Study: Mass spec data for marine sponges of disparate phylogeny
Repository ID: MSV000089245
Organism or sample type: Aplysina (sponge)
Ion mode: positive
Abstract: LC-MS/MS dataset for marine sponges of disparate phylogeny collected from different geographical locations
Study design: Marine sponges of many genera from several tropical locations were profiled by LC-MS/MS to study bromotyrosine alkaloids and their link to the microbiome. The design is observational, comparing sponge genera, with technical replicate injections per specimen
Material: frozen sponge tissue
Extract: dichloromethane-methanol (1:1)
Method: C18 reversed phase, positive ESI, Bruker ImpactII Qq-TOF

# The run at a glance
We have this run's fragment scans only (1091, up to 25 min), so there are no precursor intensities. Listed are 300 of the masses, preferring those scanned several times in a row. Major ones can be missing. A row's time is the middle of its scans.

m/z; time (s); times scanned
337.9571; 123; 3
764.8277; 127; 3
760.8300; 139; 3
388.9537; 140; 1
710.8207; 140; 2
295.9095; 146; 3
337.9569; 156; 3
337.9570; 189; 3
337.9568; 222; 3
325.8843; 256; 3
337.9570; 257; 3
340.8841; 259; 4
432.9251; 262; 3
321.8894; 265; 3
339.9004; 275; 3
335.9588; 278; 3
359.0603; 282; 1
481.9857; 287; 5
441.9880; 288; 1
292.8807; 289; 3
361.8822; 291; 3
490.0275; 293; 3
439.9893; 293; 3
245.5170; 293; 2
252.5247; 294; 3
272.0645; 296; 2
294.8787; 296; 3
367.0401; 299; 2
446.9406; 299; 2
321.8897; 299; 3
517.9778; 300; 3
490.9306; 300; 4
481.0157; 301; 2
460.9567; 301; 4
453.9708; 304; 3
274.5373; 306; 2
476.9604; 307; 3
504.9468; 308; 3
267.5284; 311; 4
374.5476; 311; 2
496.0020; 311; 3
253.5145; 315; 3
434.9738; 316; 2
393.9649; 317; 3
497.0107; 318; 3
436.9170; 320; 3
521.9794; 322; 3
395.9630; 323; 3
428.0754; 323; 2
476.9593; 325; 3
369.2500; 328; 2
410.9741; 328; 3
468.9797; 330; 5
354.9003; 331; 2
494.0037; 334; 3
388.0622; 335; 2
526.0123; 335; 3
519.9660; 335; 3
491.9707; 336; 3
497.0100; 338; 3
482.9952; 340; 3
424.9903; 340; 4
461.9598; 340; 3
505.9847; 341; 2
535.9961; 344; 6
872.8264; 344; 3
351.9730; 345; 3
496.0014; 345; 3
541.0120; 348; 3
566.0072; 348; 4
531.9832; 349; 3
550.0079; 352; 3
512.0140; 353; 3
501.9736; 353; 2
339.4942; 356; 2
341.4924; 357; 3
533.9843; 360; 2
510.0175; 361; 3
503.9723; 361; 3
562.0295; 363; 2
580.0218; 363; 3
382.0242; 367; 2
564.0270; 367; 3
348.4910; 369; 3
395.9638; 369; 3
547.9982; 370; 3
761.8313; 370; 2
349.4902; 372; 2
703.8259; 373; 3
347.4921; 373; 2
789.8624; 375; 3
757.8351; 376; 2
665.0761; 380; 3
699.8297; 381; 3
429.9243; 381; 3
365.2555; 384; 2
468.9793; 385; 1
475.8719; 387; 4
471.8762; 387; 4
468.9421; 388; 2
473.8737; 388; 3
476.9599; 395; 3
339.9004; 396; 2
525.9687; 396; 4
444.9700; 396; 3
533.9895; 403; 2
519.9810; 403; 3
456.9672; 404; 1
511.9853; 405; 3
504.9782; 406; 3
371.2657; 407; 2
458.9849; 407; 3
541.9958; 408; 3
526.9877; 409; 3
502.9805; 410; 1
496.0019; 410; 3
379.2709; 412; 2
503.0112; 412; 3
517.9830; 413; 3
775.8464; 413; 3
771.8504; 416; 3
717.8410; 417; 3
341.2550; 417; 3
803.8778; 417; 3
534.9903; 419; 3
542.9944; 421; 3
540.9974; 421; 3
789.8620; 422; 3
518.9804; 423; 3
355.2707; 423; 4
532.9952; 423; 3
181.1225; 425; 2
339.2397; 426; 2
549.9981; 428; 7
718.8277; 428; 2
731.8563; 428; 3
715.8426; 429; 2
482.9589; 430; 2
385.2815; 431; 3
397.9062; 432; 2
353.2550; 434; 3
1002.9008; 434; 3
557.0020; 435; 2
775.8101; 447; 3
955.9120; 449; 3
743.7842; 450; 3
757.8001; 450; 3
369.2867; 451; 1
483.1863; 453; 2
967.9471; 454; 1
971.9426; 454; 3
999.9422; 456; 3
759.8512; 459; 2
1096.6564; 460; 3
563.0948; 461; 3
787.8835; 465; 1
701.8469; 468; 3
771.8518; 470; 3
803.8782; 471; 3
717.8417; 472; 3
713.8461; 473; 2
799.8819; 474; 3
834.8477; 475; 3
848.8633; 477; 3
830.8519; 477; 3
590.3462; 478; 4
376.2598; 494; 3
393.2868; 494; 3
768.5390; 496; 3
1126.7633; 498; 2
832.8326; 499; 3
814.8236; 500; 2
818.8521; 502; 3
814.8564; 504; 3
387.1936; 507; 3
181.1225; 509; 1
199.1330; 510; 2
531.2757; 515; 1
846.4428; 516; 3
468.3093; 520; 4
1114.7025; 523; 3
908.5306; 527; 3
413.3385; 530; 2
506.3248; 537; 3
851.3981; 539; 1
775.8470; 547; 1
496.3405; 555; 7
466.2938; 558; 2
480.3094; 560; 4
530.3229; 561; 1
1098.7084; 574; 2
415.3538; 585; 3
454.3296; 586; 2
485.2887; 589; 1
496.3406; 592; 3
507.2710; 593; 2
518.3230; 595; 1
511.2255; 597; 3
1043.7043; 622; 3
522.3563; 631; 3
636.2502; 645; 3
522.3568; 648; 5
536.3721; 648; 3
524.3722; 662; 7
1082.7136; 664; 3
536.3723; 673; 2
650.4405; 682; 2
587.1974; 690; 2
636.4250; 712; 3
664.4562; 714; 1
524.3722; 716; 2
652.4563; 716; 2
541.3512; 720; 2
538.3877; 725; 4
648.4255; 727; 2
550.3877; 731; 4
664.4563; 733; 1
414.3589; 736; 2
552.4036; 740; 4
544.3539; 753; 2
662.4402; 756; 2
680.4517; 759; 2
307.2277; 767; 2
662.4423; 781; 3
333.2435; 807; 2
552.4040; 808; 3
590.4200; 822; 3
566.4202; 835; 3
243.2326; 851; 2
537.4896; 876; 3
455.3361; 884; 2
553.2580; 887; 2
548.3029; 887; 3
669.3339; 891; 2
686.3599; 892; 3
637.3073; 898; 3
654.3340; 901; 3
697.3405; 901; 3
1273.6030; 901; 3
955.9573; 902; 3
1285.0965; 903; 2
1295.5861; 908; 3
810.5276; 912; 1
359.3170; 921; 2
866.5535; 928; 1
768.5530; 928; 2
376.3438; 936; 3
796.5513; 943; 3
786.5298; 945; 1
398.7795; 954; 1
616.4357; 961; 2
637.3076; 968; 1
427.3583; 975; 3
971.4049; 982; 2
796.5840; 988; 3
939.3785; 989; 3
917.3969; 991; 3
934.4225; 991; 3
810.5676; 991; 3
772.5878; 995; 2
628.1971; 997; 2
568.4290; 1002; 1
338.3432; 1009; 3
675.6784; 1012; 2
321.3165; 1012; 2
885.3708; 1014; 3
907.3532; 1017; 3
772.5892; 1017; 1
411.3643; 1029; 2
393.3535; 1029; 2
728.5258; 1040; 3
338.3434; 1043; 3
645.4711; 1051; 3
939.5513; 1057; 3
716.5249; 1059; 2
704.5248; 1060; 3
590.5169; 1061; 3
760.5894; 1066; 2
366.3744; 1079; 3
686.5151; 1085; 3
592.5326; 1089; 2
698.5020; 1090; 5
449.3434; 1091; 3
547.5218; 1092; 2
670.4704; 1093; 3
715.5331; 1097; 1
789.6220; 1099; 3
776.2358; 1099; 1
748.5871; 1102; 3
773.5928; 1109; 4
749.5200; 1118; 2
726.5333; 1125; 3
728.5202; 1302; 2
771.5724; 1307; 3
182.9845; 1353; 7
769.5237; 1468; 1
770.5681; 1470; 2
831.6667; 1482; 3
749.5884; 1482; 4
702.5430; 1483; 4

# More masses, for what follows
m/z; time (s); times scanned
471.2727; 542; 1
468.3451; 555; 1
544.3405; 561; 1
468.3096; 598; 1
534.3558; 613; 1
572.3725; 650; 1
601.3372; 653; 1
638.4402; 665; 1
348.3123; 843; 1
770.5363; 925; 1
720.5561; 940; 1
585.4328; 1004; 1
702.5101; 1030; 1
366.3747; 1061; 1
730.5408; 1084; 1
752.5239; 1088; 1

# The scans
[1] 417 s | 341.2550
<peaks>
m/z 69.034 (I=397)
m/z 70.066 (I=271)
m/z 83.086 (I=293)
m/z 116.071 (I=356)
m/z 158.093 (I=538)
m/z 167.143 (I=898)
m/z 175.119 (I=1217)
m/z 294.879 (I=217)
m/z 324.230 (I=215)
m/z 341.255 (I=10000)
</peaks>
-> [M+H]+ of C17H32N4O3. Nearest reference: FA 11:1 amide of arginine; the fit is partial. The chain is known only by its carbons and double bonds.
Assigned peaks: m/z 83.086 C6H11+; m/z 116.071 C5H10NO2+; m/z 158.093 C6H12N3O2+; m/z 167.143 C11H19O+; m/z 175.119 C6H15N4O2+; m/z 324.230 C17H30N3O3+ (loss of NH3); m/z 341.255 C17H33N4O3+ precursor

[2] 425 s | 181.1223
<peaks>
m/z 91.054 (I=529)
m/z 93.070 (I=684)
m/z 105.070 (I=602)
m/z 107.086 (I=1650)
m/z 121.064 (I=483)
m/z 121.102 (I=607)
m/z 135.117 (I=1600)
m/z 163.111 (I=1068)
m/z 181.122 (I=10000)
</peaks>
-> [M+H]+ of C11H16O2. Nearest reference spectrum Dihydroactinidiolide, CC1(C)CCCC2(C)OC(=O)C=C12; the fit is partial, so an isomer is as likely.
Assigned peaks: m/z 91.054 C7H7+ (loss of C4H10O2); m/z 93.070 C7H9+ (loss of C4H8O2); m/z 105.070 C8H9+ (loss of C3H8O2); m/z 107.086 C8H11+ (loss of C3H6O2); m/z 121.064 C8H9O+ (loss of C3H8O); m/z 121.102 C9H13+ (loss of C2H4O2); m/z 135.117 C10H15+ (loss of CH2O2); m/z 163.111 C11H15O+ (loss of H2O); m/z 181.122 C11H17O2+ precursor

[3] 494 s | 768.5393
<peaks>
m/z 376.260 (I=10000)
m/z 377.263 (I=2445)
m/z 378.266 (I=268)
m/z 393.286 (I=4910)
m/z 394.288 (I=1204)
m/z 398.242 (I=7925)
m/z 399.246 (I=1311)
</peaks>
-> [2M+NH4]+ of C21H33N3O3; best candidate, uncertain: CC(C)(C)C(=O)Nc1cc(NC(=O)C(C)(C)C)cc(NC(=O)C(C)(C)C)c1. Another ion of the same compound would help confirm this. Estimated probability 0.64.
Assigned peaks: m/z 376.260 C21H34N3O3+; m/z 393.286 C21H37N4O3+

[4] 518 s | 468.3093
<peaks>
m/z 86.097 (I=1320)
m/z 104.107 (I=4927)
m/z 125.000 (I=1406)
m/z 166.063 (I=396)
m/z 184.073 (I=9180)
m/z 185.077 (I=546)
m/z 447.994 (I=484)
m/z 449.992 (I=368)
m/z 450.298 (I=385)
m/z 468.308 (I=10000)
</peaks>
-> [M+H]+ of LPC 14:0, C22H46NO7P (rule-based lipid annotation).
Assigned peaks: m/z 86.097 C5H12N+; m/z 104.107 C5H14NO+; m/z 125.000 C2H6O4P+; m/z 166.063 C5H13NO3P+; m/z 184.073 C5H15NO4P+; m/z 450.298 C22H45NO6P+ (loss of H2O); m/z 468.308 C22H47NO7P+ precursor

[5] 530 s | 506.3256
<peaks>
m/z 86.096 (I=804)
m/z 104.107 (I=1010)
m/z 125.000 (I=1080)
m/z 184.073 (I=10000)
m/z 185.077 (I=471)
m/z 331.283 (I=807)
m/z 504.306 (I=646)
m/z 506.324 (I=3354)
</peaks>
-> lysophosphatidylcholine; LPC 17:2; C25H48NO7P; [M+H]+. Double-bond position and branching are not determined.
Assigned peaks: m/z 86.096 C5H12N+; m/z 104.107 C5H14NO+; m/z 125.000 C2H6O4P+; m/z 184.073 C5H15NO4P+; m/z 506.324 C25H49NO7P+ precursor

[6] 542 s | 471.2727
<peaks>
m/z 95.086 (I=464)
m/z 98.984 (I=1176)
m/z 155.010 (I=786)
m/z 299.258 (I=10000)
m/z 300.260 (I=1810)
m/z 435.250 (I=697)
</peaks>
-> [M+H]+ of LPG 15:0, C21H43O9P. Estimated probability 0.96.
Assigned peaks: m/z 95.086 C7H11+; m/z 98.984 H4O4P+; m/z 155.010 C3H8O5P+; m/z 299.258 C18H35O3+; m/z 435.250 C21H40O7P+ (loss of 2 H2O)

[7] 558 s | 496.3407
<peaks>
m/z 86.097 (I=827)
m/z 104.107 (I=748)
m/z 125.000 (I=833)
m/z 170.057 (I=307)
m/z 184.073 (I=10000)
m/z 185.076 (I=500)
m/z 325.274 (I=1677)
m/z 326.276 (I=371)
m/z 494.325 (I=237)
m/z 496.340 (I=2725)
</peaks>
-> Fragments are those of a lysophosphatidylcholine. Mass fits LPC 16:0, C24H50NO7P, as [M+H]+.
Assigned peaks: m/z 86.097 C5H12N+; m/z 104.107 C5H14NO+; m/z 125.000 C2H6O4P+; m/z 184.073 C5H15NO4P+; m/z 325.274 C20H37O3+; m/z 496.340 C24H51NO7P+ precursor

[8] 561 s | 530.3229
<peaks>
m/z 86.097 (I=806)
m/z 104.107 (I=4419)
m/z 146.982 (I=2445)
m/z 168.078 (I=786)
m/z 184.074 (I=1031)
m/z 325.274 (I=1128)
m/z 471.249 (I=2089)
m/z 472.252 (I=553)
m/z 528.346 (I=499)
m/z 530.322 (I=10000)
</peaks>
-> A weak lead: LPC 17:1, C25H50NO7P, [M+Na]+. Estimated probability 0.65.
Assigned peaks: m/z 86.097 C5H12N+; m/z 104.107 C5H14NO+; m/z 146.982 C2H5NaO4P+; m/z 325.274 C20H37O3+; m/z 471.249 C22H41NaO7P+ (loss of C3H9N); m/z 530.322 C25H50NNaO7P+ precursor

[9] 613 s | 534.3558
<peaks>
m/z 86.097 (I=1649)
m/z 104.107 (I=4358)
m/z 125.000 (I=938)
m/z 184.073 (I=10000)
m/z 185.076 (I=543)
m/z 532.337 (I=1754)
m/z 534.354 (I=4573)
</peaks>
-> Lipid: LPC 19:2 (C27H52NO7P, [M+H]+). The chain is known only by its carbons and double bonds.
Assigned peaks: m/z 86.097 C5H12N+; m/z 104.107 C5H14NO+; m/z 125.000 C2H6O4P+; m/z 184.073 C5H15NO4P+; m/z 534.354 C27H53NO7P+ precursor

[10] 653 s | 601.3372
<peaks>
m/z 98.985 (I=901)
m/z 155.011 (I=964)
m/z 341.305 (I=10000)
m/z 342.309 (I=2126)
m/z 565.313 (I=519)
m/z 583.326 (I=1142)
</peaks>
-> Probably LPI 18:0, C27H53O12P, as [M+H]+. Estimated probability 0.84.
Assigned peaks: m/z 98.985 H4O4P+; m/z 155.011 C3H8O5P+; m/z 341.305 C21H41O3+; m/z 565.313 C27H50O10P+ (loss of 2 H2O); m/z 583.326 C27H52O11P+ (loss of H2O)

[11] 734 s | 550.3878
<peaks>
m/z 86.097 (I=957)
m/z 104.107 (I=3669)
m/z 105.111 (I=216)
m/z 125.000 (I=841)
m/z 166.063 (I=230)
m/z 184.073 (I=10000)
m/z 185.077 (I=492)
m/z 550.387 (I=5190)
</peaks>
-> LPC 20:1, C28H56NO7P, [M+H]+; lysophosphatidylcholine by its class-specific fragments. Double-bond position and branching are not determined.
Assigned peaks: m/z 86.097 C5H12N+; m/z 104.107 C5H14NO+; m/z 125.000 C2H6O4P+; m/z 184.073 C5H15NO4P+; m/z 550.387 C28H57NO7P+ precursor

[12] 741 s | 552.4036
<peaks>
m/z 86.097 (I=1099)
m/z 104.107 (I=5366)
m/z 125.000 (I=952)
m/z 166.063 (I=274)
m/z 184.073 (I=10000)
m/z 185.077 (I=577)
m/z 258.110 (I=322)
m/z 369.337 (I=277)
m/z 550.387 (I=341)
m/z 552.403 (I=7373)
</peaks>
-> lysophosphatidylcholine; LPC 20:0; C28H58NO7P; [M+H]+. Branching and the place of the chain on the backbone are not determined.
Assigned peaks: m/z 86.097 C5H12N+; m/z 104.107 C5H14NO+; m/z 125.000 C2H6O4P+; m/z 184.073 C5H15NO4P+; m/z 552.403 C28H59NO7P+ precursor

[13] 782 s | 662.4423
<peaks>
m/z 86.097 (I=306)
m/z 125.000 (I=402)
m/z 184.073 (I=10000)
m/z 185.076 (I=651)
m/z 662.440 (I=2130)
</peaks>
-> Probably PS O-28:2, C34H64NO9P, as [M+H]+. Estimated probability 0.74.
Assigned peaks: m/z 125.000 C2H6O4P+; m/z 184.073 C5H15NO4P+; m/z 662.440 C34H65NO9P+ precursor

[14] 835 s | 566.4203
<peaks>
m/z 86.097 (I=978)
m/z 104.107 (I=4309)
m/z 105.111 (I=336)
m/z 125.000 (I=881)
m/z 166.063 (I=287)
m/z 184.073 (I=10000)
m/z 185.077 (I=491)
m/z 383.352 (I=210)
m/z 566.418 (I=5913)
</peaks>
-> Lipid: LPC 21:0 (C29H60NO7P, [M+H]+).
Assigned peaks: m/z 86.097 C5H12N+; m/z 104.107 C5H14NO+; m/z 125.000 C2H6O4P+; m/z 184.073 C5H15NO4P+; m/z 566.418 C29H61NO7P+ precursor

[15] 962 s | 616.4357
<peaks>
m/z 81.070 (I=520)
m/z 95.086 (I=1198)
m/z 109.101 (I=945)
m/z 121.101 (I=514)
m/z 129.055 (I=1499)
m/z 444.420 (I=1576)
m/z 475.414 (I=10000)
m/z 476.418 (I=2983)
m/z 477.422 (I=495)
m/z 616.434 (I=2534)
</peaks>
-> A weak lead: LPE 28:3, C33H62NO7P, [M+H]+. Estimated probability 0.52.
Assigned peaks: m/z 81.070 C6H9+; m/z 95.086 C7H11+; m/z 109.101 C8H13+; m/z 121.101 C9H13+; m/z 129.055 C6H9O3+; m/z 444.420 C30H54NO+; m/z 475.414 C31H55O3+; m/z 616.434 C33H63NO7P+ precursor

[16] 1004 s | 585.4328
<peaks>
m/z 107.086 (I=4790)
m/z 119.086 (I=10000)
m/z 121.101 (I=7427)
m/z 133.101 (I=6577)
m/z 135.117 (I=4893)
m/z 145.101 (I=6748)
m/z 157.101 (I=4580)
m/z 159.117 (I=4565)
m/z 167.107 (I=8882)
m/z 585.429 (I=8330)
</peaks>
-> [M+H]+ of C40H56O3. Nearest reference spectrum Antheraxanthin, CC(C=CC=C(C)C=CC1=C(C)CC(O)CC1(C)C)=CC=CC=C(C)C=CC=C(C)C=CC12OC1(C)CC(O)CC2(C)C; the fit is partial, so an isomer is as likely.
Assigned peaks: m/z 107.086 C8H11+; m/z 119.086 C9H11+; m/z 121.101 C9H13+; m/z 133.101 C10H13+; m/z 135.117 C10H15+; m/z 145.101 C11H13+; m/z 157.101 C12H13+; m/z 159.117 C12H15+; m/z 585.429 C40H57O3+ precursor

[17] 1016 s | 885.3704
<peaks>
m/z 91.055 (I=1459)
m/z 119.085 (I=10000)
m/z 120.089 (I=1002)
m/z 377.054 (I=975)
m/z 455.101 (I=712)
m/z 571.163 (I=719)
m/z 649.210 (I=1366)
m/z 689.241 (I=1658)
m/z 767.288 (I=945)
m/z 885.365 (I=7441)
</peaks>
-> [M+H]+ of C53H58O8P2; best candidate, uncertain: CC(C)(c1ccccc1)c1ccc(OP2(=O)OCC3(CO2)COP(=O)(Oc2ccc(C(C)(C)c4ccccc4)cc2C(C)(C)c2ccccc2)OC3)c(C(C)(C)c2ccccc2)c1. This scan alone may not settle the call. Estimated probability 0.52.
Assigned peaks: m/z 91.055 C7H7+; m/z 119.085 C9H11+; m/z 377.054 C14H19O8P2+; m/z 571.163 C29H33O8P2+; m/z 689.241 C38H43O8P2+; m/z 885.365 C53H59O8P2+ precursor
Candidates for C53H58O8P2 [M+H]+, with the chance of each: CC(C)(c1ccccc1)c1ccc(OP2(=O)OCC3(CO2)COP(=O)(Oc2ccc(C(C)(C)c4ccccc4)cc2C(C)(C)c2ccccc2)OC3)c(C(C)(C)c2ccccc2)c1, p=0.52; something else, p=0.48

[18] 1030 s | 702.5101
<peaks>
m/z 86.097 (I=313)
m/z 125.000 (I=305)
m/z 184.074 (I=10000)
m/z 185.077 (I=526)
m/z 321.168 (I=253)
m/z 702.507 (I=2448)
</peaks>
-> PC 30:2, C38H72NO8P, [M+H]+; phosphatidylcholine by its class-specific fragments. Sum composition; the individual chains are not resolved.
Assigned peaks: m/z 184.074 C5H15NO4P+; m/z 702.507 C38H73NO8P+ precursor

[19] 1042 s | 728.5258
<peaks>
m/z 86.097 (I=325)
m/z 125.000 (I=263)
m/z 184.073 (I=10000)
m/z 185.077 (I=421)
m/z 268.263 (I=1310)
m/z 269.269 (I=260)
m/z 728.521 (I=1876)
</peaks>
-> PC 32:3, C40H74NO8P, [M+H]+; phosphatidylcholine by its class-specific fragments.
Assigned peaks: m/z 184.073 C5H15NO4P+; m/z 268.263 C17H34NO+; m/z 728.521 C40H75NO8P+ precursor

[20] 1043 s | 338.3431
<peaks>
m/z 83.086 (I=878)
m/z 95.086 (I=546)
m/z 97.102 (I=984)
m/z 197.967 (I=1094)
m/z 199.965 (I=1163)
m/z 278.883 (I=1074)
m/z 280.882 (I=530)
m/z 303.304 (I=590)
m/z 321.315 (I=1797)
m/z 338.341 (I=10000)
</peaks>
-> A weak lead: FA 22:1 amide, C22H43NO, [M+H]+. Estimated probability 0.63.
Assigned peaks: m/z 83.086 C6H11+; m/z 95.086 C7H11+; m/z 97.102 C7H13+; m/z 303.304 C22H39+ (loss of H2O + NH3); m/z 321.315 C22H41O+ (loss of NH3); m/z 338.341 C22H44NO+ precursor

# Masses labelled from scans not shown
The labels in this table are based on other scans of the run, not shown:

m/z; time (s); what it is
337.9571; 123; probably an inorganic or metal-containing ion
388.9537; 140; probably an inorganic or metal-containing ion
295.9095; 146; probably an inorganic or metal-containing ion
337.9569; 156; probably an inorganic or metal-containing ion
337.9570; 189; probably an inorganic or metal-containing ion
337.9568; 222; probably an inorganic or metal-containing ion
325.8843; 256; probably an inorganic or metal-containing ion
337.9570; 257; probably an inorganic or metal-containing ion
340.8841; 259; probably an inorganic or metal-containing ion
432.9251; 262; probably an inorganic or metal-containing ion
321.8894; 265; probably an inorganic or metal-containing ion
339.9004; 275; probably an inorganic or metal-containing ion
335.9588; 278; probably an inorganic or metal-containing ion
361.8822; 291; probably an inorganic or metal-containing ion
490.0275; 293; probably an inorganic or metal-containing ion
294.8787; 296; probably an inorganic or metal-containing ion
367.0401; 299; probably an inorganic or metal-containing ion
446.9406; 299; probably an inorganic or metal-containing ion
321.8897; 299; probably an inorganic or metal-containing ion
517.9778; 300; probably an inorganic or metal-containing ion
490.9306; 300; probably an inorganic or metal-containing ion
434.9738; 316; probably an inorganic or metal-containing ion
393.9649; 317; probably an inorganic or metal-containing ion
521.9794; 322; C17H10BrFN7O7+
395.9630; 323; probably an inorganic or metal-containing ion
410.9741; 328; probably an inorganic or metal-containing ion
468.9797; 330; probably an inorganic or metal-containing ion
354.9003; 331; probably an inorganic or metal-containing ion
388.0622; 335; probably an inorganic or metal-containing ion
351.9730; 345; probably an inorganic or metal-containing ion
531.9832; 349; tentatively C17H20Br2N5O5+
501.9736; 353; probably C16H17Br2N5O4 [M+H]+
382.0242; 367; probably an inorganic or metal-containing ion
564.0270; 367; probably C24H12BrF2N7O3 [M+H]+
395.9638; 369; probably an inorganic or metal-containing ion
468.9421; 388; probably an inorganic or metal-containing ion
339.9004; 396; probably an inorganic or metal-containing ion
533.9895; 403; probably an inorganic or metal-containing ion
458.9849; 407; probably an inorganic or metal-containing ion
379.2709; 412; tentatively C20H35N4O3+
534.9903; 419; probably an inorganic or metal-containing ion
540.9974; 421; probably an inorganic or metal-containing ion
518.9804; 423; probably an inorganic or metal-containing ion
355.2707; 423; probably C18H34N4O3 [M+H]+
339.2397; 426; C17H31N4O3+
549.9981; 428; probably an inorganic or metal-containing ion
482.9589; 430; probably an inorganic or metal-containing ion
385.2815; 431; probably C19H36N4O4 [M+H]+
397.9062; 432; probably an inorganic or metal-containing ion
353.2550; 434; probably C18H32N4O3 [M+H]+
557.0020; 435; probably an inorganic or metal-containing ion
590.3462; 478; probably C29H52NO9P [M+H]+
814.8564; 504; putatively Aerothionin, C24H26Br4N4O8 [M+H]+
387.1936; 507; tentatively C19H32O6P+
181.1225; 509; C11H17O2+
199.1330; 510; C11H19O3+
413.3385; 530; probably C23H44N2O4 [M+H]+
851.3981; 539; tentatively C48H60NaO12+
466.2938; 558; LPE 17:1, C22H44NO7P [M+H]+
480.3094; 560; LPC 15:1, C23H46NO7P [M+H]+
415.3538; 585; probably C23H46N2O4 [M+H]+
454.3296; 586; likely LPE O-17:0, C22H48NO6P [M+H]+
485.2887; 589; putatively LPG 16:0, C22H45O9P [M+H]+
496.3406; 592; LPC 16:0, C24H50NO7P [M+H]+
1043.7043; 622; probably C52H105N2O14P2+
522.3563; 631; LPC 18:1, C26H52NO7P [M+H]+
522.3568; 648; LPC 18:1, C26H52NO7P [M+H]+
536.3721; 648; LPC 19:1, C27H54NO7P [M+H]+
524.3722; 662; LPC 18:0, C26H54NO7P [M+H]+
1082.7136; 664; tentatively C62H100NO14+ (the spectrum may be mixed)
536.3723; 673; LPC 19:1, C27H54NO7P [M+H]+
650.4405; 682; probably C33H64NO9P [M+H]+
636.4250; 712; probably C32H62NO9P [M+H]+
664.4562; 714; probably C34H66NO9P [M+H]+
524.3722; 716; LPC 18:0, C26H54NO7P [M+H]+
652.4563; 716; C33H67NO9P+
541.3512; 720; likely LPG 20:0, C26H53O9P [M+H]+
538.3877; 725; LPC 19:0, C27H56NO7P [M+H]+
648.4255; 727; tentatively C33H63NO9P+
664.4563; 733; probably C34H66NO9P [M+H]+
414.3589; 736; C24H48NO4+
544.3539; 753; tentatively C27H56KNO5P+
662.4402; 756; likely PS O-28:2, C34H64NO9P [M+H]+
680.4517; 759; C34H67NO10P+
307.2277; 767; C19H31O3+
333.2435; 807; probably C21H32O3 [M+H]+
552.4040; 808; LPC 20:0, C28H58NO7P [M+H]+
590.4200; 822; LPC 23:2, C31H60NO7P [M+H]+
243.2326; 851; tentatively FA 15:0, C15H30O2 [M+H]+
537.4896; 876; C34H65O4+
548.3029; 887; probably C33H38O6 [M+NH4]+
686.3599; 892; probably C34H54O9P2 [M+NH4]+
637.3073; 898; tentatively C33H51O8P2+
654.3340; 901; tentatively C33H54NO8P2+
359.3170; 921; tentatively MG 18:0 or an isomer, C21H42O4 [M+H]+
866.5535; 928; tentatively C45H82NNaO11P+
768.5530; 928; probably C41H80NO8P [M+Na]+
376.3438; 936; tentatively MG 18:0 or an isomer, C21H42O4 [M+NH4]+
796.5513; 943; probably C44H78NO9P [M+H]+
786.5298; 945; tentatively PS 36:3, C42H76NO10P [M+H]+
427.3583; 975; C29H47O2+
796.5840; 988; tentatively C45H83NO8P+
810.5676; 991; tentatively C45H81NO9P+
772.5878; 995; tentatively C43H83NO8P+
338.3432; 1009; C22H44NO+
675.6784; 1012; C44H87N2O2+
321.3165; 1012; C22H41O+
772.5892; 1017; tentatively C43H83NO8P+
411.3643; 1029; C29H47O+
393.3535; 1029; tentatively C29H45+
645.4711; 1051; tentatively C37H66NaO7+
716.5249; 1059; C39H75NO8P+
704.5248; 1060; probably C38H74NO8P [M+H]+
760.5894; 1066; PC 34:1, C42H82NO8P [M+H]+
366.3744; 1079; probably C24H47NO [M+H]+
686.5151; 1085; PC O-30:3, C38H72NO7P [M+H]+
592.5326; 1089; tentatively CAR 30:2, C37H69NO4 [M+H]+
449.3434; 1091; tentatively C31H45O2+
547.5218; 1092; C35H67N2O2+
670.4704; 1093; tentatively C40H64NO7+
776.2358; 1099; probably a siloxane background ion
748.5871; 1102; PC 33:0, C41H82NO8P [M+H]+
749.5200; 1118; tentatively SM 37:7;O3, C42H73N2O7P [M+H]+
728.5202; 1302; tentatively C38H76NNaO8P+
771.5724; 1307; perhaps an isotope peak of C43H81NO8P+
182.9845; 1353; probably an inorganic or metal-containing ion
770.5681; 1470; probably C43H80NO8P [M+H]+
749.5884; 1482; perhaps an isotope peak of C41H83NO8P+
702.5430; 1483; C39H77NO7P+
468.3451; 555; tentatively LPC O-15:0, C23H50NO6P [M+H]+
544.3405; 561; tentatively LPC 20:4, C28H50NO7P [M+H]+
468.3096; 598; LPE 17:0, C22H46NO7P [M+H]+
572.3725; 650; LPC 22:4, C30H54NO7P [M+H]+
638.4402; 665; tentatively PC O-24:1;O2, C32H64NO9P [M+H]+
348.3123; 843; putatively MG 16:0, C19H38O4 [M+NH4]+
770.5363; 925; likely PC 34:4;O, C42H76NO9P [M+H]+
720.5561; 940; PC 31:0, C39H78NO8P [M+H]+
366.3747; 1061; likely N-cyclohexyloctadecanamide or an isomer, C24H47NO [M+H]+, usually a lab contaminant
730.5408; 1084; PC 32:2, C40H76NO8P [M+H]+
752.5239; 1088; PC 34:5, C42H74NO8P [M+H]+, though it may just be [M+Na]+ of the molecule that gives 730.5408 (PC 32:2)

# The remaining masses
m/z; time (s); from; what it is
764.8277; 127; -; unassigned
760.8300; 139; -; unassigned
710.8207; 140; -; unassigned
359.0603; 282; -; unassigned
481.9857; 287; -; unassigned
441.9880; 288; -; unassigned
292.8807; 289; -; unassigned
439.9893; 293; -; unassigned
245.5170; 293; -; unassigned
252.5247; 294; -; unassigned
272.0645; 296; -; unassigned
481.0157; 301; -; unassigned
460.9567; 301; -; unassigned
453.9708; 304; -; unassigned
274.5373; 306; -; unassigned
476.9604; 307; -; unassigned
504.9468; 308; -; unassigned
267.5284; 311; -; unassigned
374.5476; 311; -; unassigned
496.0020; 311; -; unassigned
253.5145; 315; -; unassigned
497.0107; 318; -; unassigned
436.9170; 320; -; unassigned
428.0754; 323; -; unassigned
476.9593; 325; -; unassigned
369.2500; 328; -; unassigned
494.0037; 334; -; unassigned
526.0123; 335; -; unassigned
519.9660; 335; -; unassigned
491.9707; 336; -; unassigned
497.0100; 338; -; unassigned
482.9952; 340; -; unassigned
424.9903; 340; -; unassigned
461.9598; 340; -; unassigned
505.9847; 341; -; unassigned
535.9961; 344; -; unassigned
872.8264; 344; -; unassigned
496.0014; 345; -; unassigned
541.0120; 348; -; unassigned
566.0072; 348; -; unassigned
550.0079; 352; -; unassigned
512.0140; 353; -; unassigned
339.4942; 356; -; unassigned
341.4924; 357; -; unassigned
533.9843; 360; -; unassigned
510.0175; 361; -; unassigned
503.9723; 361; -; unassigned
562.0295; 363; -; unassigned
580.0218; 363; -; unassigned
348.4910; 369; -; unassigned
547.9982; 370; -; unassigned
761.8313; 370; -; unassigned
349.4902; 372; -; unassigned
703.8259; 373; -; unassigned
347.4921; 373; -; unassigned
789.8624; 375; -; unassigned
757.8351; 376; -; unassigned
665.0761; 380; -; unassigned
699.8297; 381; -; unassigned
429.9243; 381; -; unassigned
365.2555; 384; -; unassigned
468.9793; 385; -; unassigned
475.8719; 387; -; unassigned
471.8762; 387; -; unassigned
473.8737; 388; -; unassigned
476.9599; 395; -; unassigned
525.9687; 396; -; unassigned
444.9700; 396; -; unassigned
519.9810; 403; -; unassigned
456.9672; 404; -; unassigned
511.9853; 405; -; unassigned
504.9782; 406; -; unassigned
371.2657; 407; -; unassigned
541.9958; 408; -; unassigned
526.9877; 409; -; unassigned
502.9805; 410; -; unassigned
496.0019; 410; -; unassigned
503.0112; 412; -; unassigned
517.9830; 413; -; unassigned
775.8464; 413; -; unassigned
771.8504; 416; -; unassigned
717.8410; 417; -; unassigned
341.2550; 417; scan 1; tentatively FA 11:1 amide of arginine or an isomer, C17H32N4O3 [M+H]+
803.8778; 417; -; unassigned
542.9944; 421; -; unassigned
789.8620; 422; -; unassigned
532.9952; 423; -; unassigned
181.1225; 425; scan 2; tentatively Dihydroactinidiolide or an isomer, C11H16O2 [M+H]+
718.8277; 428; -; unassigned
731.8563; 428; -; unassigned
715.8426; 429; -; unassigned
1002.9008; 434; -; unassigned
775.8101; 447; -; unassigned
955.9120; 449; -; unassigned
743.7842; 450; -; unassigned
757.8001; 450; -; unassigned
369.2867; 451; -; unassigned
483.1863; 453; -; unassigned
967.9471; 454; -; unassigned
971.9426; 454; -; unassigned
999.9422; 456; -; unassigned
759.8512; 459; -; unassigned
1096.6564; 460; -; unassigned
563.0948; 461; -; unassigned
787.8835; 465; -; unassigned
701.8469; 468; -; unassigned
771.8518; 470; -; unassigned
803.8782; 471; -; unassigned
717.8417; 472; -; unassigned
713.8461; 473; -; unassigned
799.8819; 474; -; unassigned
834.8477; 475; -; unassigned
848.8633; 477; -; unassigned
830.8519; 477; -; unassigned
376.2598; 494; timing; probably [M+H]+ of the molecule that gives 768.5390 (C21H33N3O3), usually a lab contaminant
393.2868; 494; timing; probably [M+NH4]+ of the molecule that gives 768.5390 (C21H33N3O3), usually a lab contaminant
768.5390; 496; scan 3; tentatively CC(C)(C)C(=O)Nc1cc(NC(=O)C(C)(C)C)cc(NC(=O)C(C)(C)C)c1, C21H33N3O3 [2M+NH4]+, usually a lab contaminant
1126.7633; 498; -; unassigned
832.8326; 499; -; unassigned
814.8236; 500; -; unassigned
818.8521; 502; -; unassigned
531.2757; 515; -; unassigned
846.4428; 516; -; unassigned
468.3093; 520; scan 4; LPC 14:0, C22H46NO7P [M+H]+
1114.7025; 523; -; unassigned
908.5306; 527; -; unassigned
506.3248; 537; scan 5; LPC 17:2, C25H48NO7P [M+H]+
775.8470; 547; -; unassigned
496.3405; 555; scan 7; LPC 16:0, C24H50NO7P [M+H]+
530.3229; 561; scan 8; tentatively LPC 17:1, C25H50NO7P [M+Na]+, often an added standard
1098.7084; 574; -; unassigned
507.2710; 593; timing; probably [M+Na]+ of the molecule that gives 485.2887 (putatively LPG 16:0)
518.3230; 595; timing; probably [M+Na]+ of the molecule that gives 496.3406 (LPC 16:0)
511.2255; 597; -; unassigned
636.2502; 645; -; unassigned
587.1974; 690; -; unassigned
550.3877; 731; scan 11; LPC 20:1, C28H56NO7P [M+H]+
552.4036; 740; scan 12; LPC 20:0, C28H58NO7P [M+H]+
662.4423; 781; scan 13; likely PS O-28:2, C34H64NO9P [M+H]+
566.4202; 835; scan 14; LPC 21:0, C29H60NO7P [M+H]+
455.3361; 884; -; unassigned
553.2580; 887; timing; probably [M+Na]+ of the molecule that gives 548.3029 (C33H38O6)
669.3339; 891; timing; probably [M+H]+ of the molecule that gives 686.3599 (C34H54O9P2)
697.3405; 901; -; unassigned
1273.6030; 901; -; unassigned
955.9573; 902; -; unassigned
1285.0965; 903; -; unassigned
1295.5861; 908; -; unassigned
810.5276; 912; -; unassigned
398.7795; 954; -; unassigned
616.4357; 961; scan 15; tentatively LPE 28:3, C33H62NO7P [M+H]+
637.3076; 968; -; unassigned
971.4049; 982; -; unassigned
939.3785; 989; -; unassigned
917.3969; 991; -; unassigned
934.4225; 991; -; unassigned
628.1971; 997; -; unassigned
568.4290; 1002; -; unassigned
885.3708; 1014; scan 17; tentatively CC(C)(c1ccccc1)c1ccc(OP2(=O)OCC3(CO2)COP(=O)(Oc2ccc(C(C)(C)c4ccccc4)cc2C(C)(C)c2ccccc2)OC3)c(C(C)(C)c2ccccc2)c1, C53H58O8P2 [M+H]+, usually a lab contaminant
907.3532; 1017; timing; probably [M+Na]+ of the molecule that gives 885.3708 (C53H58O8P2), usually a lab contaminant
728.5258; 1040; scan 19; PC 32:3, C40H74NO8P [M+H]+
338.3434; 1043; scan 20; tentatively FA 22:1 amide, C22H43NO [M+H]+, usually a lab contaminant
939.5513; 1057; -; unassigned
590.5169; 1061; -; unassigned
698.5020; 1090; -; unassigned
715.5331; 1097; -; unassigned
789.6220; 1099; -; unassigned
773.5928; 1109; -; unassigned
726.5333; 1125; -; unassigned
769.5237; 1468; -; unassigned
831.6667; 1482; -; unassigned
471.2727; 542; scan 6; LPG 15:0, C21H43O9P [M+H]+
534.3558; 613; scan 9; LPC 19:2, C27H52NO7P [M+H]+
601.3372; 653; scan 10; likely LPI 18:0, C27H53O12P [M+H]+
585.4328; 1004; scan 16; tentatively Antheraxanthin or an isomer, C40H56O3 [M+H]+
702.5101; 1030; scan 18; PC 30:2, C38H72NO8P [M+H]+

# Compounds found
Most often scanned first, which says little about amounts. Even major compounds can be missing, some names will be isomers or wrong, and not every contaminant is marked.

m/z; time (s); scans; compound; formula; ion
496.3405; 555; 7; LPC 16:0; C24H50NO7P; [M+H]+
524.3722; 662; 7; LPC 18:0; C26H54NO7P; [M+H]+
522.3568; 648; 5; LPC 18:1; C26H52NO7P; [M+H]+
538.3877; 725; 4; LPC 19:0; C27H56NO7P; [M+H]+
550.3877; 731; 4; LPC 20:1; C28H56NO7P; [M+H]+
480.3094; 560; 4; LPC 15:1; C23H46NO7P; [M+H]+
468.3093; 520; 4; LPC 14:0; C22H46NO7P; [M+H]+
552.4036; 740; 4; LPC 20:0; C28H58NO7P; [M+H]+
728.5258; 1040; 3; PC 32:3; C40H74NO8P; [M+H]+
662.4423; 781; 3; likely PS O-28:2; C34H64NO9P; [M+H]+
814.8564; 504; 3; putatively Aerothionin; C24H26Br4N4O8; [M+H]+
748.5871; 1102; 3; PC 33:0; C41H82NO8P; [M+H]+
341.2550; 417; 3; tentatively FA 11:1 amide of arginine or an isomer; C17H32N4O3; [M+H]+
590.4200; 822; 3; LPC 23:2; C31H60NO7P; [M+H]+
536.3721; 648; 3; LPC 19:1; C27H54NO7P; [M+H]+
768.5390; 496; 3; tentatively CC(C)(C)C(=O)Nc1cc(NC(=O)C(C)(C)C)cc(NC(=O)C(C)(C)C)c1, usually a lab contaminant; C21H33N3O3; [2M+NH4]+
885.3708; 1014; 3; tentatively CC(C)(c1ccccc1)c1ccc(OP2(=O)OCC3(CO2)COP(=O)(Oc2ccc(C(C)(C)c4ccccc4)cc2C(C)(C)c2ccccc2)OC3)c(C(C)(C)c2ccccc2)c1, usually a lab contaminant; C53H58O8P2; [M+H]+
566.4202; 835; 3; LPC 21:0; C29H60NO7P; [M+H]+
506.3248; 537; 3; LPC 17:2; C25H48NO7P; [M+H]+
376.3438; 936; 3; tentatively MG 18:0 or an isomer; C21H42O4; [M+NH4]+
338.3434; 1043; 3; tentatively FA 22:1 amide, usually a lab contaminant; C22H43NO; [M+H]+
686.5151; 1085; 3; PC O-30:3; C38H72NO7P; [M+H]+
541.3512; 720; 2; likely LPG 20:0; C26H53O9P; [M+H]+
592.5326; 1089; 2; tentatively CAR 30:2; C37H69NO4; [M+H]+
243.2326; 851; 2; tentatively FA 15:0; C15H30O2; [M+H]+
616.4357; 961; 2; tentatively LPE 28:3; C33H62NO7P; [M+H]+
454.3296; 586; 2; likely LPE O-17:0; C22H48NO6P; [M+H]+
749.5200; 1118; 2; tentatively SM 37:7;O3; C42H73N2O7P; [M+H]+
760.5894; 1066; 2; PC 34:1; C42H82NO8P; [M+H]+
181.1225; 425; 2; tentatively Dihydroactinidiolide or an isomer; C11H16O2; [M+H]+
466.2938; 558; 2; LPE 17:1; C22H44NO7P; [M+H]+
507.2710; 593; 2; putatively LPG 16:0; C22H45O9P; probably [M+Na]+
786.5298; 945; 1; tentatively PS 36:3; C42H76NO10P; [M+H]+
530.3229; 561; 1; tentatively LPC 17:1, often an added standard; C25H50NO7P; [M+Na]+
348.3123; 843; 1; putatively MG 16:0; C19H38O4; [M+NH4]+
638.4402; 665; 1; tentatively PC O-24:1;O2; C32H64NO9P; [M+H]+
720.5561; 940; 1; PC 31:0; C39H78NO8P; [M+H]+
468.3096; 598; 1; LPE 17:0; C22H46NO7P; [M+H]+
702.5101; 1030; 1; PC 30:2; C38H72NO8P; [M+H]+
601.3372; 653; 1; likely LPI 18:0; C27H53O12P; [M+H]+
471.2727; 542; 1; LPG 15:0; C21H43O9P; [M+H]+
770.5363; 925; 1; likely PC 34:4;O; C42H76NO9P; [M+H]+
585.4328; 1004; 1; tentatively Antheraxanthin or an isomer; C40H56O3; [M+H]+
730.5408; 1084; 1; PC 32:2; C40H76NO8P; [M+H]+
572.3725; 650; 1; LPC 22:4; C30H54NO7P; [M+H]+
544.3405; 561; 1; tentatively LPC 20:4; C28H50NO7P; [M+H]+
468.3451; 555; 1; tentatively LPC O-15:0; C23H50NO6P; [M+H]+
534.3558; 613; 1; LPC 19:2; C27H52NO7P; [M+H]+
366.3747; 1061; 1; likely N-cyclohexyloctadecanamide or an isomer, usually a lab contaminant; C24H47NO; [M+H]+